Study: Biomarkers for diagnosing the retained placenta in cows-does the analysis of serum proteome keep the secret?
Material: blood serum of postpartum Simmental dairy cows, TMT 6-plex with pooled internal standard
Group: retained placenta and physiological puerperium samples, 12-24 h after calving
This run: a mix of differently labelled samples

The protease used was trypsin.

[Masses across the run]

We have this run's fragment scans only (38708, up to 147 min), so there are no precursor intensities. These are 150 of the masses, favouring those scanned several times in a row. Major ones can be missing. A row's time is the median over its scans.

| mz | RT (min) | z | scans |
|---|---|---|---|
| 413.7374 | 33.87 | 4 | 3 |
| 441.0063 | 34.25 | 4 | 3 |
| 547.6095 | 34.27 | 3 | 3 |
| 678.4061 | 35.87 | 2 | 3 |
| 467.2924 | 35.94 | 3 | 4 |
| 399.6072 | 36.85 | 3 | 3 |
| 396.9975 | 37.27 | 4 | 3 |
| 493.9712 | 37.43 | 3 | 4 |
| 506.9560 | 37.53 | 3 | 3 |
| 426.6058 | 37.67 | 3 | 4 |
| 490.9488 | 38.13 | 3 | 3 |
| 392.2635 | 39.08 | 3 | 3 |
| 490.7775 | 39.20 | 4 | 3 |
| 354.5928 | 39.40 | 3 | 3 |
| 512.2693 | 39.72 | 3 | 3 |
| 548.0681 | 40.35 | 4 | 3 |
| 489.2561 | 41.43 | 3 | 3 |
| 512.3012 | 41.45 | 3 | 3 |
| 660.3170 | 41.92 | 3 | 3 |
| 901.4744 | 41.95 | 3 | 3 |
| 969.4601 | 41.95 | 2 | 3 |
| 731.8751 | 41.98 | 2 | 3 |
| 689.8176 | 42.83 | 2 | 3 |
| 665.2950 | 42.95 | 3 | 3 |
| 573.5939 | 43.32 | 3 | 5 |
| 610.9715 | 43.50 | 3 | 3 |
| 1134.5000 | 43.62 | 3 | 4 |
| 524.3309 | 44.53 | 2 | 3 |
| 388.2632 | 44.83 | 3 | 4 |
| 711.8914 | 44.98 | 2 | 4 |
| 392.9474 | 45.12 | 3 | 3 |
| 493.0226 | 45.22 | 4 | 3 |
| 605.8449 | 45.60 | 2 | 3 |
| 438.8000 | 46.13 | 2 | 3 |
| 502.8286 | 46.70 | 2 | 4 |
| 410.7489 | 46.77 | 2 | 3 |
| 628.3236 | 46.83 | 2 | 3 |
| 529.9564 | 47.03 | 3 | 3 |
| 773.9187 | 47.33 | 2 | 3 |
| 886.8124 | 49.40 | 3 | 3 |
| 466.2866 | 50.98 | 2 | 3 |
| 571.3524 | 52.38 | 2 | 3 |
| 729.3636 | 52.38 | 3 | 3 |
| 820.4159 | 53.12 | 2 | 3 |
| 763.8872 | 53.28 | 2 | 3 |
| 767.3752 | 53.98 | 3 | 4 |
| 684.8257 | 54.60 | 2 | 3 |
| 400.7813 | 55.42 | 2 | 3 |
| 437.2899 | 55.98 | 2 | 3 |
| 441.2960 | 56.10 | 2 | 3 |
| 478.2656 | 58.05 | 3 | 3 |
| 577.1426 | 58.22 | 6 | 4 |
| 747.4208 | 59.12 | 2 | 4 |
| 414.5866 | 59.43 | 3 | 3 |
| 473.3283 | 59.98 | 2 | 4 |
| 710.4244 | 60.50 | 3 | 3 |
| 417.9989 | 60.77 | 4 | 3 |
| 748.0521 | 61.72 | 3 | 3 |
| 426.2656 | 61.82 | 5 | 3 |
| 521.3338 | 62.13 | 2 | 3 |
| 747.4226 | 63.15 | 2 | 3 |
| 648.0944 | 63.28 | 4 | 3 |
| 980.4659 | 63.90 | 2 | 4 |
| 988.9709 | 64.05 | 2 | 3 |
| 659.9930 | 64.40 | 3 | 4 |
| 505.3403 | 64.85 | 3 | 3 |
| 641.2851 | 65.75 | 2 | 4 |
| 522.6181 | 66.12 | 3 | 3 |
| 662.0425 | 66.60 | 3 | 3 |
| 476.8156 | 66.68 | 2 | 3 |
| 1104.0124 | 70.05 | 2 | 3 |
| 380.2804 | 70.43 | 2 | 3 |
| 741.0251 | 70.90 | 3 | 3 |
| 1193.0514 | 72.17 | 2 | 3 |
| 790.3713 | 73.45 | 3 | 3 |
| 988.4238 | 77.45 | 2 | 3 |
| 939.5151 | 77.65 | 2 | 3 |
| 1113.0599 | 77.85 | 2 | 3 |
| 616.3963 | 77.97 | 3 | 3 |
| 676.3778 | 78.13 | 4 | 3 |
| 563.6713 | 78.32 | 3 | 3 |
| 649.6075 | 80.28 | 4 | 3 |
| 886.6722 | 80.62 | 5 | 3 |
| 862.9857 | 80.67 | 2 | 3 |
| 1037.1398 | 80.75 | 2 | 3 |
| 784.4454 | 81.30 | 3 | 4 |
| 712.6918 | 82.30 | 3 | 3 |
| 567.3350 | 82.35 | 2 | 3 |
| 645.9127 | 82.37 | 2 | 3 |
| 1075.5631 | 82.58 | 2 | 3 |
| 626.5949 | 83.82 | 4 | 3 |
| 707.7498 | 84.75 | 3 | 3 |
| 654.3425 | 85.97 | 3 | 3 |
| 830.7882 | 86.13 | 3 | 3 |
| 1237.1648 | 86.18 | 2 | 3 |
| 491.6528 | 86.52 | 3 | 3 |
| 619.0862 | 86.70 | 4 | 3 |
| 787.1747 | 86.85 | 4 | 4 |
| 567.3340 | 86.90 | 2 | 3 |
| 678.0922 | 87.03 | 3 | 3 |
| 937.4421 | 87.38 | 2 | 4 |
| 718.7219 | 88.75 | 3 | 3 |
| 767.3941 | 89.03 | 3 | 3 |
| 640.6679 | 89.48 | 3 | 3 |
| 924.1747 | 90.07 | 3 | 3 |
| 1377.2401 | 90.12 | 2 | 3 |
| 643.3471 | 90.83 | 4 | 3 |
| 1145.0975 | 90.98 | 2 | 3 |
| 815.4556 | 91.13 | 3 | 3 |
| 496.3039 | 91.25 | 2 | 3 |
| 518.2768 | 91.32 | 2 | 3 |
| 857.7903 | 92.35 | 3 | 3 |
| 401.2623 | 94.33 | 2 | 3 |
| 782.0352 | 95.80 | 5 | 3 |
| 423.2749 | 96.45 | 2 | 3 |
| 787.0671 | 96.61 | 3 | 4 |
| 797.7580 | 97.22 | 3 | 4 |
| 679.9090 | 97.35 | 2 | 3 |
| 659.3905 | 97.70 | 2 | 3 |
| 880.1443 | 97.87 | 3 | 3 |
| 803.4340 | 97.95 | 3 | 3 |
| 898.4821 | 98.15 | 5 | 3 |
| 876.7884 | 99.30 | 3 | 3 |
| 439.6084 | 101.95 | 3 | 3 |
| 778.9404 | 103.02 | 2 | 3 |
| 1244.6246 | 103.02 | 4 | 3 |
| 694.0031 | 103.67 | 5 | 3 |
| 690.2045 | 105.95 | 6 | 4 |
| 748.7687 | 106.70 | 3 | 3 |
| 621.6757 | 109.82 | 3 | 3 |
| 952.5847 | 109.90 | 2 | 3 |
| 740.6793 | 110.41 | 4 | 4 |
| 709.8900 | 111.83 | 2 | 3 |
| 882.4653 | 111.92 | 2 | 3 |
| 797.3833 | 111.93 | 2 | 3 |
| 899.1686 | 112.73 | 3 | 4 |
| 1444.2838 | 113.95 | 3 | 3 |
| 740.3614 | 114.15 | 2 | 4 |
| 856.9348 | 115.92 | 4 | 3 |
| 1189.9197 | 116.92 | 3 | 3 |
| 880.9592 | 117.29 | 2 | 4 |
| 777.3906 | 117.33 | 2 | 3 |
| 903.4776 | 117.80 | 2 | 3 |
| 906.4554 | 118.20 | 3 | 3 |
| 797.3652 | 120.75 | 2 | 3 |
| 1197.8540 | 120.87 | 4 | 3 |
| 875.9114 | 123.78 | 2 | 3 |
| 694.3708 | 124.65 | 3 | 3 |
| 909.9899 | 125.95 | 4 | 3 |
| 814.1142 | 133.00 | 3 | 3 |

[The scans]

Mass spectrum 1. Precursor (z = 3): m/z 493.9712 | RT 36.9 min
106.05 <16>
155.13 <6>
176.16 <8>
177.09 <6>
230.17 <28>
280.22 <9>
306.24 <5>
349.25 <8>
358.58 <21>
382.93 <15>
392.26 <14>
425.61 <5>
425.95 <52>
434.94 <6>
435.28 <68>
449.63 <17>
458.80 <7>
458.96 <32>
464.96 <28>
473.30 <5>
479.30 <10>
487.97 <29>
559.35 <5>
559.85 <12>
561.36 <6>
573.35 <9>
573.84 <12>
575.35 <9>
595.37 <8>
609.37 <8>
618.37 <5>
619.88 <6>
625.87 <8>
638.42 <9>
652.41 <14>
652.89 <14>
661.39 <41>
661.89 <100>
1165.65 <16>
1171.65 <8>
First choice: (tmt)-K(tmt)K(tmt)ETEAS (prob. 0.90)
Peak labels:
106.05  y1
177.09  y2
230.17  intact tag
487.97  p-18^3
652.41  b5^2

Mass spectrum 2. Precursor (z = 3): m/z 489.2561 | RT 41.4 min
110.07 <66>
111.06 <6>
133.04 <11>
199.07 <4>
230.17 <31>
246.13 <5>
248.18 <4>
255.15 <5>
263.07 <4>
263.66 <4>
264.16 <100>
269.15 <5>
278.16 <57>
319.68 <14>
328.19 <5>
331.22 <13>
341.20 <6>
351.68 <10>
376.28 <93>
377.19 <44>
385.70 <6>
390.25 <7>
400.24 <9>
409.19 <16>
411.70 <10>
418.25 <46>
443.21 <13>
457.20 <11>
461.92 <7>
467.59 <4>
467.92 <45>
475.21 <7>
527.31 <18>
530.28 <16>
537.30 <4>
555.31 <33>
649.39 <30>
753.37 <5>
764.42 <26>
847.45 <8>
First choice: (tmt)-TSHM(ox)DC(cam)IK(tmt) (prob. 0.99)
Peak labels:
110.07  H immonium
133.04  C(cam) immonium
230.17  intact tag
263.07  internal M(ox)D
269.15  b3-18^2
278.16  b3^2
331.22  b1
351.68  b4^2
376.28  y1
390.25  a2
400.24  b2-18
409.19  b5^2
418.25  b2
467.92  p-64^3
527.31  a3
537.30  b3-18
555.31  b3
649.39  y3
753.37  b5-64
764.42  y4
847.45  y5-64

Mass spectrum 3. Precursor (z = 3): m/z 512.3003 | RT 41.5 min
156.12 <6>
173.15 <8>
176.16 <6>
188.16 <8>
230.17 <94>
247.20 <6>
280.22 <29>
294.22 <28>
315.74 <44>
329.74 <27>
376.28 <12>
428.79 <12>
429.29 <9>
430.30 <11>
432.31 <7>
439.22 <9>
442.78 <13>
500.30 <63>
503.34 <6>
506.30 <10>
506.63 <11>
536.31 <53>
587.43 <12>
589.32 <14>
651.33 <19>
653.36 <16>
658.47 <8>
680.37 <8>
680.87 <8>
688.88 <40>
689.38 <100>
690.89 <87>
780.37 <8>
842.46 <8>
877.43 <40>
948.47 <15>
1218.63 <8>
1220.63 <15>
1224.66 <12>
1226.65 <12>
First choice: (tmt)-K(tmt)APEDC(cam)K(tmt) (prob. 0.99)
Peak labels:
230.17  intact tag
294.22  b1^2
329.74  b2^2
376.28  y1
439.22  y5^2
442.78  b4^2
500.30  b5^2
506.30  p-18^3
506.63  p-17^3
536.31  y2
587.43  b1
651.33  y3
658.47  b2
780.37  y4
877.43  y5
948.47  y6

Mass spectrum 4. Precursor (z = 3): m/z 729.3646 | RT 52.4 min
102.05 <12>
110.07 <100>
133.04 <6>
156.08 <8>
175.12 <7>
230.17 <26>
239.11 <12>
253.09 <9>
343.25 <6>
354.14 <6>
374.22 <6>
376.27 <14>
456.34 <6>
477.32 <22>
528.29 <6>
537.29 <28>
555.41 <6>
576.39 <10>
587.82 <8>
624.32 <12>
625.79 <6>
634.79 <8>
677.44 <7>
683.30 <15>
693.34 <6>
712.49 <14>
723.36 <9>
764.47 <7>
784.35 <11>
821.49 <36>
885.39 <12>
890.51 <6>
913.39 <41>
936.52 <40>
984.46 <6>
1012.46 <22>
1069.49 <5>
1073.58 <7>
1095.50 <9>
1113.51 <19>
First choice: (tmt)-GSYSC(cam)EVTHDGSTVTK(tmt) (prob. 0.75); or none of these (prob. 0.25)
Peak labels:
102.05  E immonium
110.07  H immonium
133.04  C(cam) immonium
230.17  intact tag
239.11  internal TH
253.09  internal HD
354.14  internal THD
374.22  b2
376.27  y1
477.32  y2
528.29  y8-18^2
537.29  b3
576.39  y3
587.82  y9^2
624.32  b4
625.79  b9^2
677.44  y4
683.30  b10^2
723.36  p-18^3
764.47  y5
784.35  b5
821.49  y6
885.39  a6
913.39  b6
936.52  y7
984.46  a7
1012.46  b7
1073.58  y8
1095.50  b8-18
1113.51  b8

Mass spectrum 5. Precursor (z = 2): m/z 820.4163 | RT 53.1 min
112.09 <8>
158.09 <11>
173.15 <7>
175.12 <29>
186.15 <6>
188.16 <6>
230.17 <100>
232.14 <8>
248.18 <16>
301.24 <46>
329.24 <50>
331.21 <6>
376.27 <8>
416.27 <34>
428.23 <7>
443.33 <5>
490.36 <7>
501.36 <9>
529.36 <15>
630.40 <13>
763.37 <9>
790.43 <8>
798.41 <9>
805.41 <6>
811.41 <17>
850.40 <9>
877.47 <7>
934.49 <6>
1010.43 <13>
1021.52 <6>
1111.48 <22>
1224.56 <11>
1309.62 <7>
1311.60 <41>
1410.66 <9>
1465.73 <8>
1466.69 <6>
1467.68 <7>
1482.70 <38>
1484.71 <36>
First choice: (tmt)-VSITC(cam)SGSSSNVGR (prob. 0.99)
Peak labels:
112.09  R-17 immonium
158.09  y1-17
175.12  y1
230.17  intact tag
232.14  y2
301.24  a1
329.24  b1
331.21  y3
416.27  b2
428.23  y4-17
501.36  a3
529.36  b3
630.40  b4
763.37  y8
790.43  b5
811.41  p-18^2
850.40  y9
877.47  b6
934.49  b7
1010.43  y10
1021.52  b8
1111.48  y11
1224.56  y12
1309.62  b11
1311.60  y13

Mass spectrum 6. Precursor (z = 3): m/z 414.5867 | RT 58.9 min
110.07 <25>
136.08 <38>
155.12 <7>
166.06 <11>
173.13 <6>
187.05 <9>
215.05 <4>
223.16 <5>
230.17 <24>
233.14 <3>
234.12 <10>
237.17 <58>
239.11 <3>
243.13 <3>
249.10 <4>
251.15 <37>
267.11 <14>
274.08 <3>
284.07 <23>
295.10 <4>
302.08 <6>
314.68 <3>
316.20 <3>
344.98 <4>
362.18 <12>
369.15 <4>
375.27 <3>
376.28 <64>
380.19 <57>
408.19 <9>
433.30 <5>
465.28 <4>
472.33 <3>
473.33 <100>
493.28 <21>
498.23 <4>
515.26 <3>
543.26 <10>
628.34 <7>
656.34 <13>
First choice: IHELYLPK(tmt) (prob. 0.99)
Peak labels:
110.07  H immonium
136.08  Y immonium
223.16  a2
230.17  intact tag
237.17  y2^2
239.11  internal HE-28
243.13  internal EL
249.10  internal HE-18
251.15  b2
267.11  internal HE
362.18  b3-18
376.28  y1
380.19  b3
465.28  a4
473.33  y2
493.28  b4
543.26  internal HELY
628.34  a5
656.34  b5

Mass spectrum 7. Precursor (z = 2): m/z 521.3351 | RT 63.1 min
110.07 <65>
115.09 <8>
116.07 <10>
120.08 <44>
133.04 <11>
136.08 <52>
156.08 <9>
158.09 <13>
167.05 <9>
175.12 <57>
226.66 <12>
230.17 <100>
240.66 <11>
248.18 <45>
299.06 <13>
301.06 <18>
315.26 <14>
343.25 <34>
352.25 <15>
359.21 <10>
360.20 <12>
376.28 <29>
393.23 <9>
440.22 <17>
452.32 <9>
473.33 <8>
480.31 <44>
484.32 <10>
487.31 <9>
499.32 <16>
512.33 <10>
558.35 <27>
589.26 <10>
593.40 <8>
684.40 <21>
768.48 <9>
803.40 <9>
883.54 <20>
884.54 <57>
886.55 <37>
First choice: (tmt)-GLSAPIVR (prob. 0.90)
Peak labels:
158.09  y1-17
175.12  y1
230.17  intact tag
484.32  y4
487.31  b3
512.33  p-18^2
558.35  b4
768.48  b6

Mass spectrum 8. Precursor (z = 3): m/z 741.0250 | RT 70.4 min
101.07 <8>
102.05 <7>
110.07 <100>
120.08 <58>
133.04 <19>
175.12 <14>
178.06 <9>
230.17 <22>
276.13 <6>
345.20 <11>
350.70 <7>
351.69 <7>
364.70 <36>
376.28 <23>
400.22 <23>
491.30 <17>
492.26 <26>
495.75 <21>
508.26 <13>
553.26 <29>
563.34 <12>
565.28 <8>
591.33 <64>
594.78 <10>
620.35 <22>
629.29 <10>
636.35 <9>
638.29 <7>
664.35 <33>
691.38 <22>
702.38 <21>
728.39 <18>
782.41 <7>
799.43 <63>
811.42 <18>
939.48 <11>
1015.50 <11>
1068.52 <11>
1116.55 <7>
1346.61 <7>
First choice: (tmt)-DFVHFDDTSEPPTETVR (prob. 0.99)
Peak labels:
102.05  E immonium
110.07  H immonium
120.08  F immonium
175.12  y1
230.17  intact tag
345.20  b1
351.69  y6^2
364.70  b4^2
400.22  y7^2
492.26  b2
495.75  b6^2
508.26  y9^2
553.26  b7^2
563.34  a3
591.33  b3
594.78  b8-18^2
638.29  b9-18^2
702.38  y6
728.39  b4
782.41  y7-17
799.43  y7
1015.50  y9
1116.55  y10
1346.61  y12

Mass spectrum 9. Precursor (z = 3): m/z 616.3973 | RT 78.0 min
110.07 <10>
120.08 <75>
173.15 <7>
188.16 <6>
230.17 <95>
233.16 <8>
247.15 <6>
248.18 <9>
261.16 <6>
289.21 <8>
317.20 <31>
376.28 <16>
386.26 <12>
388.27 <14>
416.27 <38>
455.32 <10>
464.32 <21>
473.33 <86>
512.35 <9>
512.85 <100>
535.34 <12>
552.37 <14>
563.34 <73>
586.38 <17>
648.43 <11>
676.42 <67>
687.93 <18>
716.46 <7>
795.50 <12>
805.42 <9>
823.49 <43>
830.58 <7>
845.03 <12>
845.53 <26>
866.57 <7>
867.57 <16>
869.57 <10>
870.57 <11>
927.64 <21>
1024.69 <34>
First choice: (tmt)-SVFIFPPK(tmt)PK(tmt) (prob. 0.99)
Peak labels:
120.08  F immonium
230.17  intact tag
233.16  internal FI-28
261.16  internal FI
289.21  a1
317.20  b1
376.28  y1
388.27  a2
416.27  b2
455.32  y2-18
464.32  y4^2
473.33  y2
512.85  y5^2
535.34  a3
552.37  internal PPK(tmt)
563.34  b3
586.38  y6^2
648.43  a4
676.42  b4
687.93  b8^2
716.46  y8^2
823.49  b5
830.58  y3
927.64  y4
1024.69  y5

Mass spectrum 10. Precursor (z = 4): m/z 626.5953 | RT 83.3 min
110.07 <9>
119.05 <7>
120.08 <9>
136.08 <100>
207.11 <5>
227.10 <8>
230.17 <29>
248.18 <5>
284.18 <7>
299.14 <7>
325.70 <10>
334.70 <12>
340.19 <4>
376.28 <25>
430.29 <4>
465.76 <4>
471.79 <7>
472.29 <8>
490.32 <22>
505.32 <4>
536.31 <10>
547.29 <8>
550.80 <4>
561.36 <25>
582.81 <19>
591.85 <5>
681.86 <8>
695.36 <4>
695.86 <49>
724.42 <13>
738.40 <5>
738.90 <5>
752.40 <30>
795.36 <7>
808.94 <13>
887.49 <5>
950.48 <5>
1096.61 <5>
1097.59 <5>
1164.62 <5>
First choice: (tmt)-RHPYFYAPELLYYANK(tmt) (prob. 0.99)
Peak labels:
110.07  H immonium
120.08  F immonium
136.08  Y immonium
227.10  internal PE
230.17  intact tag
340.19  internal PEL
376.28  y1
465.76  b5^2
490.32  y2
505.32  b2-18
547.29  b6^2
561.36  y3
582.81  b7^2
695.86  b9^2
724.42  y4
752.40  b10^2
808.94  b11^2
887.49  y5
1164.62  b7

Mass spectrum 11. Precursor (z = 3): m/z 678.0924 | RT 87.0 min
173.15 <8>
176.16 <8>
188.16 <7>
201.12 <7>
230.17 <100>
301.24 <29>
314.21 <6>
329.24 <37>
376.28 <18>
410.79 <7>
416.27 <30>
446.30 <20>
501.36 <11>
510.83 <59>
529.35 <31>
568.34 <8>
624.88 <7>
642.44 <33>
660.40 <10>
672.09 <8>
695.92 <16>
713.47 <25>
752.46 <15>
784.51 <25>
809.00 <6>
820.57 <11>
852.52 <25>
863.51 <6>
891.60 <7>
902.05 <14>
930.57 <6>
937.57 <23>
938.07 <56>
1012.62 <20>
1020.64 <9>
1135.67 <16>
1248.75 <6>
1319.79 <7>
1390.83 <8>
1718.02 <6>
First choice: (tmt)-VSILAAIDEASK(tmt)K(tmt) (prob. 0.99)
Peak labels:
201.12  internal SI
230.17  intact tag
301.24  a1
314.21  internal SIL
329.24  b1
376.28  y1
410.79  y3^2
416.27  b2
446.30  y4^2
501.36  a3
510.83  y5^2
529.35  b3
568.34  y6^2
624.88  y7^2
642.44  b4
660.40  y8^2
672.09  p-18^3
695.92  y9^2
713.47  b5
752.46  y10^2
784.51  b6
809.00  y11^2
820.57  y3
852.52  y12^2
891.60  y4
1012.62  b8
1020.64  y5
1135.67  y6
1248.75  y7
1319.79  y8
1390.83  y9

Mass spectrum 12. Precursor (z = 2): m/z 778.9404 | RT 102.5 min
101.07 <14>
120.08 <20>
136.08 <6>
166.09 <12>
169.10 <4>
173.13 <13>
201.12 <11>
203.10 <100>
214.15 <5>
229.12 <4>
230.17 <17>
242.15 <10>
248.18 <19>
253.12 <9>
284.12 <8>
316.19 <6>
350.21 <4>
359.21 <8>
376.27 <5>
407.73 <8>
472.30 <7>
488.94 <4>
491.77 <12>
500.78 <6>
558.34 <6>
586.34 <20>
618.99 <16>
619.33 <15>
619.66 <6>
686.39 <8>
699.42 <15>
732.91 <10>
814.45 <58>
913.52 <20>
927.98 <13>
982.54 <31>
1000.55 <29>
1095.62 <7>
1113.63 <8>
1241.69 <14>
First choice: (tmt)-ELNLDVSIQLPS (prob. 0.99)
Peak labels:
101.07  Q immonium
173.13  internal SI-28
201.12  internal SI
203.10  y2
214.15  internal IQ-28
229.12  internal LD
230.17  intact tag
242.15  internal IQ
316.19  y3
359.21  b1
472.30  b2
558.34  a3
586.34  b3
699.42  b4
814.45  b5
913.52  b6
982.54  b7-18
1000.55  b7
1095.62  b8-18
1113.63  b8
1241.69  b9

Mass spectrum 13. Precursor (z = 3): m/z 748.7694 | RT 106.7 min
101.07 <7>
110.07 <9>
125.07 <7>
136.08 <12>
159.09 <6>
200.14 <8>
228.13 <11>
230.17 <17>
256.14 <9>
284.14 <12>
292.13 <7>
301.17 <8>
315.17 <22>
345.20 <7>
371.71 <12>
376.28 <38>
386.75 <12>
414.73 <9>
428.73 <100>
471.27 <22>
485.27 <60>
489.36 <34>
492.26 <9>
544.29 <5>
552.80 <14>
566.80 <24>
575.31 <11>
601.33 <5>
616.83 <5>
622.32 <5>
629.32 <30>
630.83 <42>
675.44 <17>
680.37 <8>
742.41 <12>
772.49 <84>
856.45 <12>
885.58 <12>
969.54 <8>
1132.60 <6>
First choice: (tmt)-DFHINLYQVLPWLK(tmt) (prob. 0.99)
Peak labels:
101.07  Q immonium
110.07  H immonium
136.08  Y immonium
159.09  W immonium
200.14  internal IN-28
228.13  internal IN
230.17  intact tag
256.14  internal PW-28
284.14  internal PW
292.13  internal YQ
315.17  b3^2
345.20  b1
371.71  b4^2
376.28  y1
386.75  y4^2
428.73  b5^2
485.27  b6^2
489.36  y2
492.26  b2
566.80  b7^2
601.33  a3
622.32  b8-17^2
629.32  b3
630.83  b8^2
675.44  y3
680.37  b9^2
742.41  b4
772.49  y4
856.45  b5
885.58  y5
969.54  b6
1132.60  b7

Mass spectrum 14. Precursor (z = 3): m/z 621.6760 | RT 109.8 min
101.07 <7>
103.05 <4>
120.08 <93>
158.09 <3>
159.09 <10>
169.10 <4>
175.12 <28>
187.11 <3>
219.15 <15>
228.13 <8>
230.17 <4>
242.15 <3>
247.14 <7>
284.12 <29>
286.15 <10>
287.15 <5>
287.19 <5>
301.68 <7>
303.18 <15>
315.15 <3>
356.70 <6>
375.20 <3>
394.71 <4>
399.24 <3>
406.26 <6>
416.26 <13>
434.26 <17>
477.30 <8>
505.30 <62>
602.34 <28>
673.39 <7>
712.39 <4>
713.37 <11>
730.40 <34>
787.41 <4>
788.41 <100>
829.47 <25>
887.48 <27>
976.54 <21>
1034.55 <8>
First choice: (tmt)-GFAPADVFVQWLQR (prob. 0.99)
Peak labels:
101.07  Q immonium
120.08  F immonium
158.09  y1-17
159.09  W immonium
169.10  internal AP
175.12  y1
219.15  internal VF-28
228.13  internal VQ
230.17  intact tag
242.15  internal LQ
247.14  internal VF
284.12  internal PAD
286.15  y2-17
287.15  internal QW-28
287.19  b1
303.18  y2
315.15  internal QW
375.20  internal FVQ
399.24  y3-17
406.26  a2
416.26  y3
434.26  b2
477.30  a3
505.30  b3
673.39  b5
713.37  y5-17
730.40  y5
788.41  b6
829.47  y6
887.48  b7
976.54  y7
1034.55  b8

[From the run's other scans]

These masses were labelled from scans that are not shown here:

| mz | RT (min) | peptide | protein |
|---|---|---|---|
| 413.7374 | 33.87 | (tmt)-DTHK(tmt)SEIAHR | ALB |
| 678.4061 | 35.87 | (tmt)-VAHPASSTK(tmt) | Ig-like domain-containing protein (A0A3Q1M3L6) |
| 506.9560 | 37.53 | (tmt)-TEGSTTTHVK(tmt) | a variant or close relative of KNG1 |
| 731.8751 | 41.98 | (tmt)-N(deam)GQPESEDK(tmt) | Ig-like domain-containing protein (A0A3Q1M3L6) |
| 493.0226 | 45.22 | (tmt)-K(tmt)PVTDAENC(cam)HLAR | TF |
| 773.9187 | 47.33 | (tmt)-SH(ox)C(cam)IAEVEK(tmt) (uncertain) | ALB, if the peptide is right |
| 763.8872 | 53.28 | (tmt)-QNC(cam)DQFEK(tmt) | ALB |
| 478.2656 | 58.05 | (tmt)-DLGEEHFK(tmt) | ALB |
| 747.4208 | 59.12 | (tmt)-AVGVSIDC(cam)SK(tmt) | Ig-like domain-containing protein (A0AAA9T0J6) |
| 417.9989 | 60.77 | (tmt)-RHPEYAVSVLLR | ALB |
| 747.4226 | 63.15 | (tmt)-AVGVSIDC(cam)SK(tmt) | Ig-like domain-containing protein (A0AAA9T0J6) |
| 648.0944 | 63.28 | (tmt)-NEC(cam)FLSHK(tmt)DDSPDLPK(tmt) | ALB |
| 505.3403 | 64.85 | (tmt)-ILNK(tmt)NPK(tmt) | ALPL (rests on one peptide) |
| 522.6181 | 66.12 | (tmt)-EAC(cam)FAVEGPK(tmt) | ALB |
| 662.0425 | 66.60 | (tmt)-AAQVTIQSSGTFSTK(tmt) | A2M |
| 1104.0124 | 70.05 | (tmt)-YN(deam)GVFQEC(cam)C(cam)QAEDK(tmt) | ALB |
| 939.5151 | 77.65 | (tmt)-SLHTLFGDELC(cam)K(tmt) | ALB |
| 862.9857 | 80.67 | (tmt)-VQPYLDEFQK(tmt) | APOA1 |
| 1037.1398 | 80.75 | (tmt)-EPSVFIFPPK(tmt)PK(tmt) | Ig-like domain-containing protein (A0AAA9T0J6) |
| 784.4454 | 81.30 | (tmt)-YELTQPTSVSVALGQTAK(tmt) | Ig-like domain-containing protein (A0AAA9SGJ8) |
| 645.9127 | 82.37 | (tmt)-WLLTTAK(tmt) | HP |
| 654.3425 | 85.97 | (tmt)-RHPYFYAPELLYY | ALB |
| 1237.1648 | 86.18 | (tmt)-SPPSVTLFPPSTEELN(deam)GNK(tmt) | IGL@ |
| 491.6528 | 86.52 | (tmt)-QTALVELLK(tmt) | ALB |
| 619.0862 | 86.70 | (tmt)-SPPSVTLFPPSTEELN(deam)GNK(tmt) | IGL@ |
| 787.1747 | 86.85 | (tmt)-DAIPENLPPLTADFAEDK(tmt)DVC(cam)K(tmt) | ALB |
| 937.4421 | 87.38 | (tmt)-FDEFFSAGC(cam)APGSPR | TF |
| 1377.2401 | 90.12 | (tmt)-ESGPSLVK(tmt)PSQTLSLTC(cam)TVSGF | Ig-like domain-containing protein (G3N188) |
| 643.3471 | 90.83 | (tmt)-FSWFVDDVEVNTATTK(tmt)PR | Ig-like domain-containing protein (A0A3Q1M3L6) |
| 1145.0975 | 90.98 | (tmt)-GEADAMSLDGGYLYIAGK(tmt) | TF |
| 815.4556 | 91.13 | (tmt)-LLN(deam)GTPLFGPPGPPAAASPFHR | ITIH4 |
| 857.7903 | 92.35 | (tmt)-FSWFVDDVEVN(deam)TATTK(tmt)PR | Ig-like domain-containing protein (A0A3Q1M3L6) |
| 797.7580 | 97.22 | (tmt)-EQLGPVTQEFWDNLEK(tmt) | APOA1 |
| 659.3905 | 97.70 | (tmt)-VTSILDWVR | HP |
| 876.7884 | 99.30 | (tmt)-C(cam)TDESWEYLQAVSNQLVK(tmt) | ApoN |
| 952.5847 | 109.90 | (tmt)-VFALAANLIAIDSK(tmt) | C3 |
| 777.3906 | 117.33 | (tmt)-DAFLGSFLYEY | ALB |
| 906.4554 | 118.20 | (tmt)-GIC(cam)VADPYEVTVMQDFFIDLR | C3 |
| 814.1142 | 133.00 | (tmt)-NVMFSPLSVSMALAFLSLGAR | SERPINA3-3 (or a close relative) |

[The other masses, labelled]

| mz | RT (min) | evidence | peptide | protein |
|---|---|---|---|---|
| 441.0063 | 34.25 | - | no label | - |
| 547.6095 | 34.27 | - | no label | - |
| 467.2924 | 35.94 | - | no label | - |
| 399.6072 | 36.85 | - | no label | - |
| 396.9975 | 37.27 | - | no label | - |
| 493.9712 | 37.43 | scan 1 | (tmt)-K(tmt)K(tmt)ETEAS | ORM1 |
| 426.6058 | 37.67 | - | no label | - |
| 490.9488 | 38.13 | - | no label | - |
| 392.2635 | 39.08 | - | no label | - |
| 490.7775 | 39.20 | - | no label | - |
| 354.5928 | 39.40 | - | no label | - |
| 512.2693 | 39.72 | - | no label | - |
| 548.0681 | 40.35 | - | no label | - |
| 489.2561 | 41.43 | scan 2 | (tmt)-TSHM(ox)DC(cam)IK(tmt) | TF |
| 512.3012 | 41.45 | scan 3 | (tmt)-K(tmt)APEDC(cam)K(tmt) | SERPINF2 |
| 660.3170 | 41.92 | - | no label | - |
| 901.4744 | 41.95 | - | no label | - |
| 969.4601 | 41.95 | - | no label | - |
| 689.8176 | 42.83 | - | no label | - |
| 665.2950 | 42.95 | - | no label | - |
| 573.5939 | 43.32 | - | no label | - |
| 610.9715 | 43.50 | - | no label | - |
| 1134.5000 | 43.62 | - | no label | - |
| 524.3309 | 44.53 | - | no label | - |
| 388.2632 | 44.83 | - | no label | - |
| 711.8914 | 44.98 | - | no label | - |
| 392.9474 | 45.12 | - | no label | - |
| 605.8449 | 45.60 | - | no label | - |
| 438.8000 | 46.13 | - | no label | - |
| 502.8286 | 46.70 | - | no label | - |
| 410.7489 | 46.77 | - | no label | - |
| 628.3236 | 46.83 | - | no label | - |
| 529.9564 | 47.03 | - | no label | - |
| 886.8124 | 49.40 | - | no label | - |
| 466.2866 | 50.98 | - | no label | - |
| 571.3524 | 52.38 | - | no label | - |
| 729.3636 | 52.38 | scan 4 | (tmt)-GSYSC(cam)EVTHDGSTVTK(tmt) (uncertain) | - |
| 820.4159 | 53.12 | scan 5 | (tmt)-VSITC(cam)SGSSSNVGR | Ig-like domain-containing protein (A0A3Q1LWV8) |
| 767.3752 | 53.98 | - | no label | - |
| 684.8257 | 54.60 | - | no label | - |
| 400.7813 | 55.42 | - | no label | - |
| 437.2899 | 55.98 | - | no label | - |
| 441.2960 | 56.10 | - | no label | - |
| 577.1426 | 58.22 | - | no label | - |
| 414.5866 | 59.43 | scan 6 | IHELYLPK(tmt) | SERPINA3-1 (or a close relative) |
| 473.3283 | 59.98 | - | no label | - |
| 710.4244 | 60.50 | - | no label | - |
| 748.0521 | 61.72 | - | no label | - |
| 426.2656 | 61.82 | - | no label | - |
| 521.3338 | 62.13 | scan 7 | (tmt)-GLSAPIVR | Ig-like domain-containing protein (A0AAA9T0J6) |
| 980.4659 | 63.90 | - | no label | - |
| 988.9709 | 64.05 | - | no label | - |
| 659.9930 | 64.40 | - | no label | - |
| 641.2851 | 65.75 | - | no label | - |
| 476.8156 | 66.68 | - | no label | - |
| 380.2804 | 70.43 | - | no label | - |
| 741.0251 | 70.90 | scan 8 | (tmt)-DFVHFDDTSEPPTETVR | A2M |
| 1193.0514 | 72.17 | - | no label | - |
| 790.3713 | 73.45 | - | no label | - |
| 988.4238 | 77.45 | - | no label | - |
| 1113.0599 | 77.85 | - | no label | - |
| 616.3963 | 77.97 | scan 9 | (tmt)-SVFIFPPK(tmt)PK(tmt) | Ig-like domain-containing protein (A0A3Q1M3L6) |
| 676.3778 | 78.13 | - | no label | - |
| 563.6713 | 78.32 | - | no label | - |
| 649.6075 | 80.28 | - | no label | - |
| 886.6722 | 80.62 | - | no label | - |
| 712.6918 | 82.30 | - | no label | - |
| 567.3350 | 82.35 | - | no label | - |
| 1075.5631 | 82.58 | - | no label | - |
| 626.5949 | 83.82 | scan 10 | (tmt)-RHPYFYAPELLYYANK(tmt) | ALB |
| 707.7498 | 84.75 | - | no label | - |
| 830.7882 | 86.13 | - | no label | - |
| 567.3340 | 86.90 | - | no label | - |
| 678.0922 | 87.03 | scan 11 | (tmt)-VSILAAIDEASK(tmt)K(tmt) | APOA1 |
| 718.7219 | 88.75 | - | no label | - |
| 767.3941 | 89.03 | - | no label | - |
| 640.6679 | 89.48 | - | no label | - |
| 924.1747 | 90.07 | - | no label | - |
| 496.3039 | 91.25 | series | probably an ethoxylated polymer, in a series 44.026 Da apart in neutral mass | - |
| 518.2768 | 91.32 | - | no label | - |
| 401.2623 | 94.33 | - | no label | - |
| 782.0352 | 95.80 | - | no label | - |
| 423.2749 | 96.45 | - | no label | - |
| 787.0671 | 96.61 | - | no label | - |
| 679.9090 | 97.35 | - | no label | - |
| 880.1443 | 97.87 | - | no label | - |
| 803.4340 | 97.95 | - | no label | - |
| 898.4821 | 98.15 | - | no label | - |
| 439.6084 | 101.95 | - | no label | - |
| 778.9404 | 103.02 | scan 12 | (tmt)-ELNLDVSIQLPS | C3 |
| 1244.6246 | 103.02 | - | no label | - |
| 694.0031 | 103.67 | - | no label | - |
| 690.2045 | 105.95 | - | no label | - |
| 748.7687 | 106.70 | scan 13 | (tmt)-DFHINLYQVLPWLK(tmt) | CFB |
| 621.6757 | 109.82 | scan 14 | (tmt)-GFAPADVFVQWLQR | Ig mu chain C region (A0A3Q1M032) |
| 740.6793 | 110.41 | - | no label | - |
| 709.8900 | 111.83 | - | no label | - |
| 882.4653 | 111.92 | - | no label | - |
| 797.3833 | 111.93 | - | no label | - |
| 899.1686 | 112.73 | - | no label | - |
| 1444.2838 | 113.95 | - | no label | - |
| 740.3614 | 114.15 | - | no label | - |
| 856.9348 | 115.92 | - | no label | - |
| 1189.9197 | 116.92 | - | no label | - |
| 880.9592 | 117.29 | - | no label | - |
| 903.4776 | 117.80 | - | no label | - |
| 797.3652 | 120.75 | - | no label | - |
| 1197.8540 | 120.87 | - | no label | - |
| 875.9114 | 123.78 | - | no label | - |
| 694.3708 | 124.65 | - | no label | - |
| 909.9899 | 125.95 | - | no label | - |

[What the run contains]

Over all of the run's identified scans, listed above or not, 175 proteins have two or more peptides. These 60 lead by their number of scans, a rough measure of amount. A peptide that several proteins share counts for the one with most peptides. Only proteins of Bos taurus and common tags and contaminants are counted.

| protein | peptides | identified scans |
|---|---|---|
| Albumin (ALB, P02769) | 207 | 1608 |
| Complement C3 (C3, Q2UVX4) | 184 | 450 |
| Alpha-2-macroglobulin (A2M, Q7SIH1) | 142 | 414 |
| Serotransferrin (TF, Q29443) | 86 | 292 |
| Ig-like domain-containing protein (A0A3Q1M3L6) | 62 | 233 |
| IGL@ protein (IGL@, Q3T101) | 74 | 196 |
| Serpin A3-1 (SERPINA3-1, Q9TTE1) | 56 | 187 |
| Ig mu chain C region (A0A3Q1M032) | 60 | 170 |
| Inter-alpha-trypsin inhibitor heavy chain H4 (ITIH4, Q3T052) | 73 | 169 |
| Haptoglobin (HP, Q2TBU0) | 45 | 145 |
| Ig-like domain-containing protein (A0AAA9T0J6) | 30 | 142 |
| Complement C4 (C4, P01030) | 88 | 133 |
| Hemopexin (HPX, Q3SZV7) | 45 | 128 |
| Apolipoprotein A-I (APOA1, P15497) | 28 | 122 |
| Alpha-1-antiproteinase (SERPINA1, P34955) | 42 | 116 |
| ferroxidase (CP, A0A3Q1NJB1) | 55 | 89 |
| Vitamin D-binding protein (GC, Q3MHN5) | 44 | 88 |
| Alpha-1-acid glycoprotein (ORM1, Q3SZR3) | 23 | 84 |
| Complement factor H (CFH, Q28085) | 47 | 75 |
| Complement C5 (C5, F1MY85) | 58 | 70 |
| Complement factor B (CFB, P81187) | 38 | 69 |
| Kininogen-1 (KNG1, P01044) | 37 | 62 |
| Trypsin (P00761, Sus scrofa), a common contaminant | 13 | 57 |
| Alpha-2-HS-glycoprotein (AHSG, P12763) | 16 | 54 |
| Prothrombin (F2, P00735) | 33 | 52 |
| Inter-alpha-trypsin inhibitor heavy chain H1 (ITIH1, Q0VCM5) | 31 | 51 |
| Pregnancy zone protein (LOC506828, F1MJK3) | 40 | 50 |
| Plasminogen (PLG, P06868) | 36 | 47 |
| IGK protein (IGK, Q05B55) | 23 | 47 |
| Hemoglobin subunit beta (HBB, P02070) | 17 | 47 |
| Serpin A3-3 (SERPINA3-3, Q3ZEJ6) (or a close relative) | 13 | 47 |
| Ig-like domain-containing protein (A5D7Q2) | 36 | 46 |
| Primary amine oxidase, liver isozyme (Q29437) | 27 | 46 |
| Apolipoprotein A-IV (APOA4, Q32PJ2) | 25 | 44 |
| C4b-binding protein alpha chain (C4BPA, Q28065) | 25 | 41 |
| Fibronectin (FN1, P07589) | 37 | 39 |
| Hemoglobin subunit alpha (HBA, P01966) | 11 | 36 |
| Serpin A3-7 (SERPINA3-7, A2I7N3) | 15 | 34 |
| Complement component C9 (C9, Q3MHN2) | 22 | 32 |
| Protein HP-20 homolog (Q2KIT0) | 15 | 32 |
| Thrombospondin-1 (THBS1, Q28178) | 27 | 31 |
| Gelsolin (GSN, Q3SX14) | 26 | 31 |
| Antithrombin-III (SERPINC1, P41361) | 22 | 30 |
| Alpha-1B-glycoprotein (A1BG, Q2KJF1) | 15 | 30 |
| Inter-alpha-trypsin inhibitor heavy chain 2 (ITIH2, A0AAA9RW75) | 23 | 28 |
| Histidine-rich glycoprotein (BTHRG, Q9BGU1) | 18 | 28 |
| Angiotensinogen (AGT, P01017) | 20 | 27 |
| Keratin, type II cytoskeletal 1 (KRT1, P04264, Homo sapiens), a common contaminant | 20 | 27 |
| Serpin family D member 1 (SERPIND1, F6R4P6) | 16 | 26 |
| Keratin, type I cytoskeletal 10 (KRT10, P13645, Homo sapiens), a common contaminant | 20 | 25 |
| Serpin A3-5 (SERPINA3-5, A2I7N1) | 9 | 25 |
| Apolipoprotein A-II (APOA2, P81644) | 8 | 24 |
| Complement factor I (CFI, A0A3Q1MIF4) | 20 | 23 |
| CD5 molecule like (CD5L, A6QNW7) | 18 | 23 |
| Coagulation factor V (F5, Q28107) | 22 | 22 |
| Keratin, type I cytoskeletal 9 (KRT9, P35527, Homo sapiens), a common contaminant | 20 | 22 |
| Beta-2-glycoprotein 1 (APOH, P17690) | 16 | 22 |
| Vitronectin (VTN, Q3ZBS7) | 14 | 22 |
| Complement component C6 (C6, Q29RU4) | 17 | 21 |
| Sushi domain-containing protein (G3N0S9) | 11 | 21 |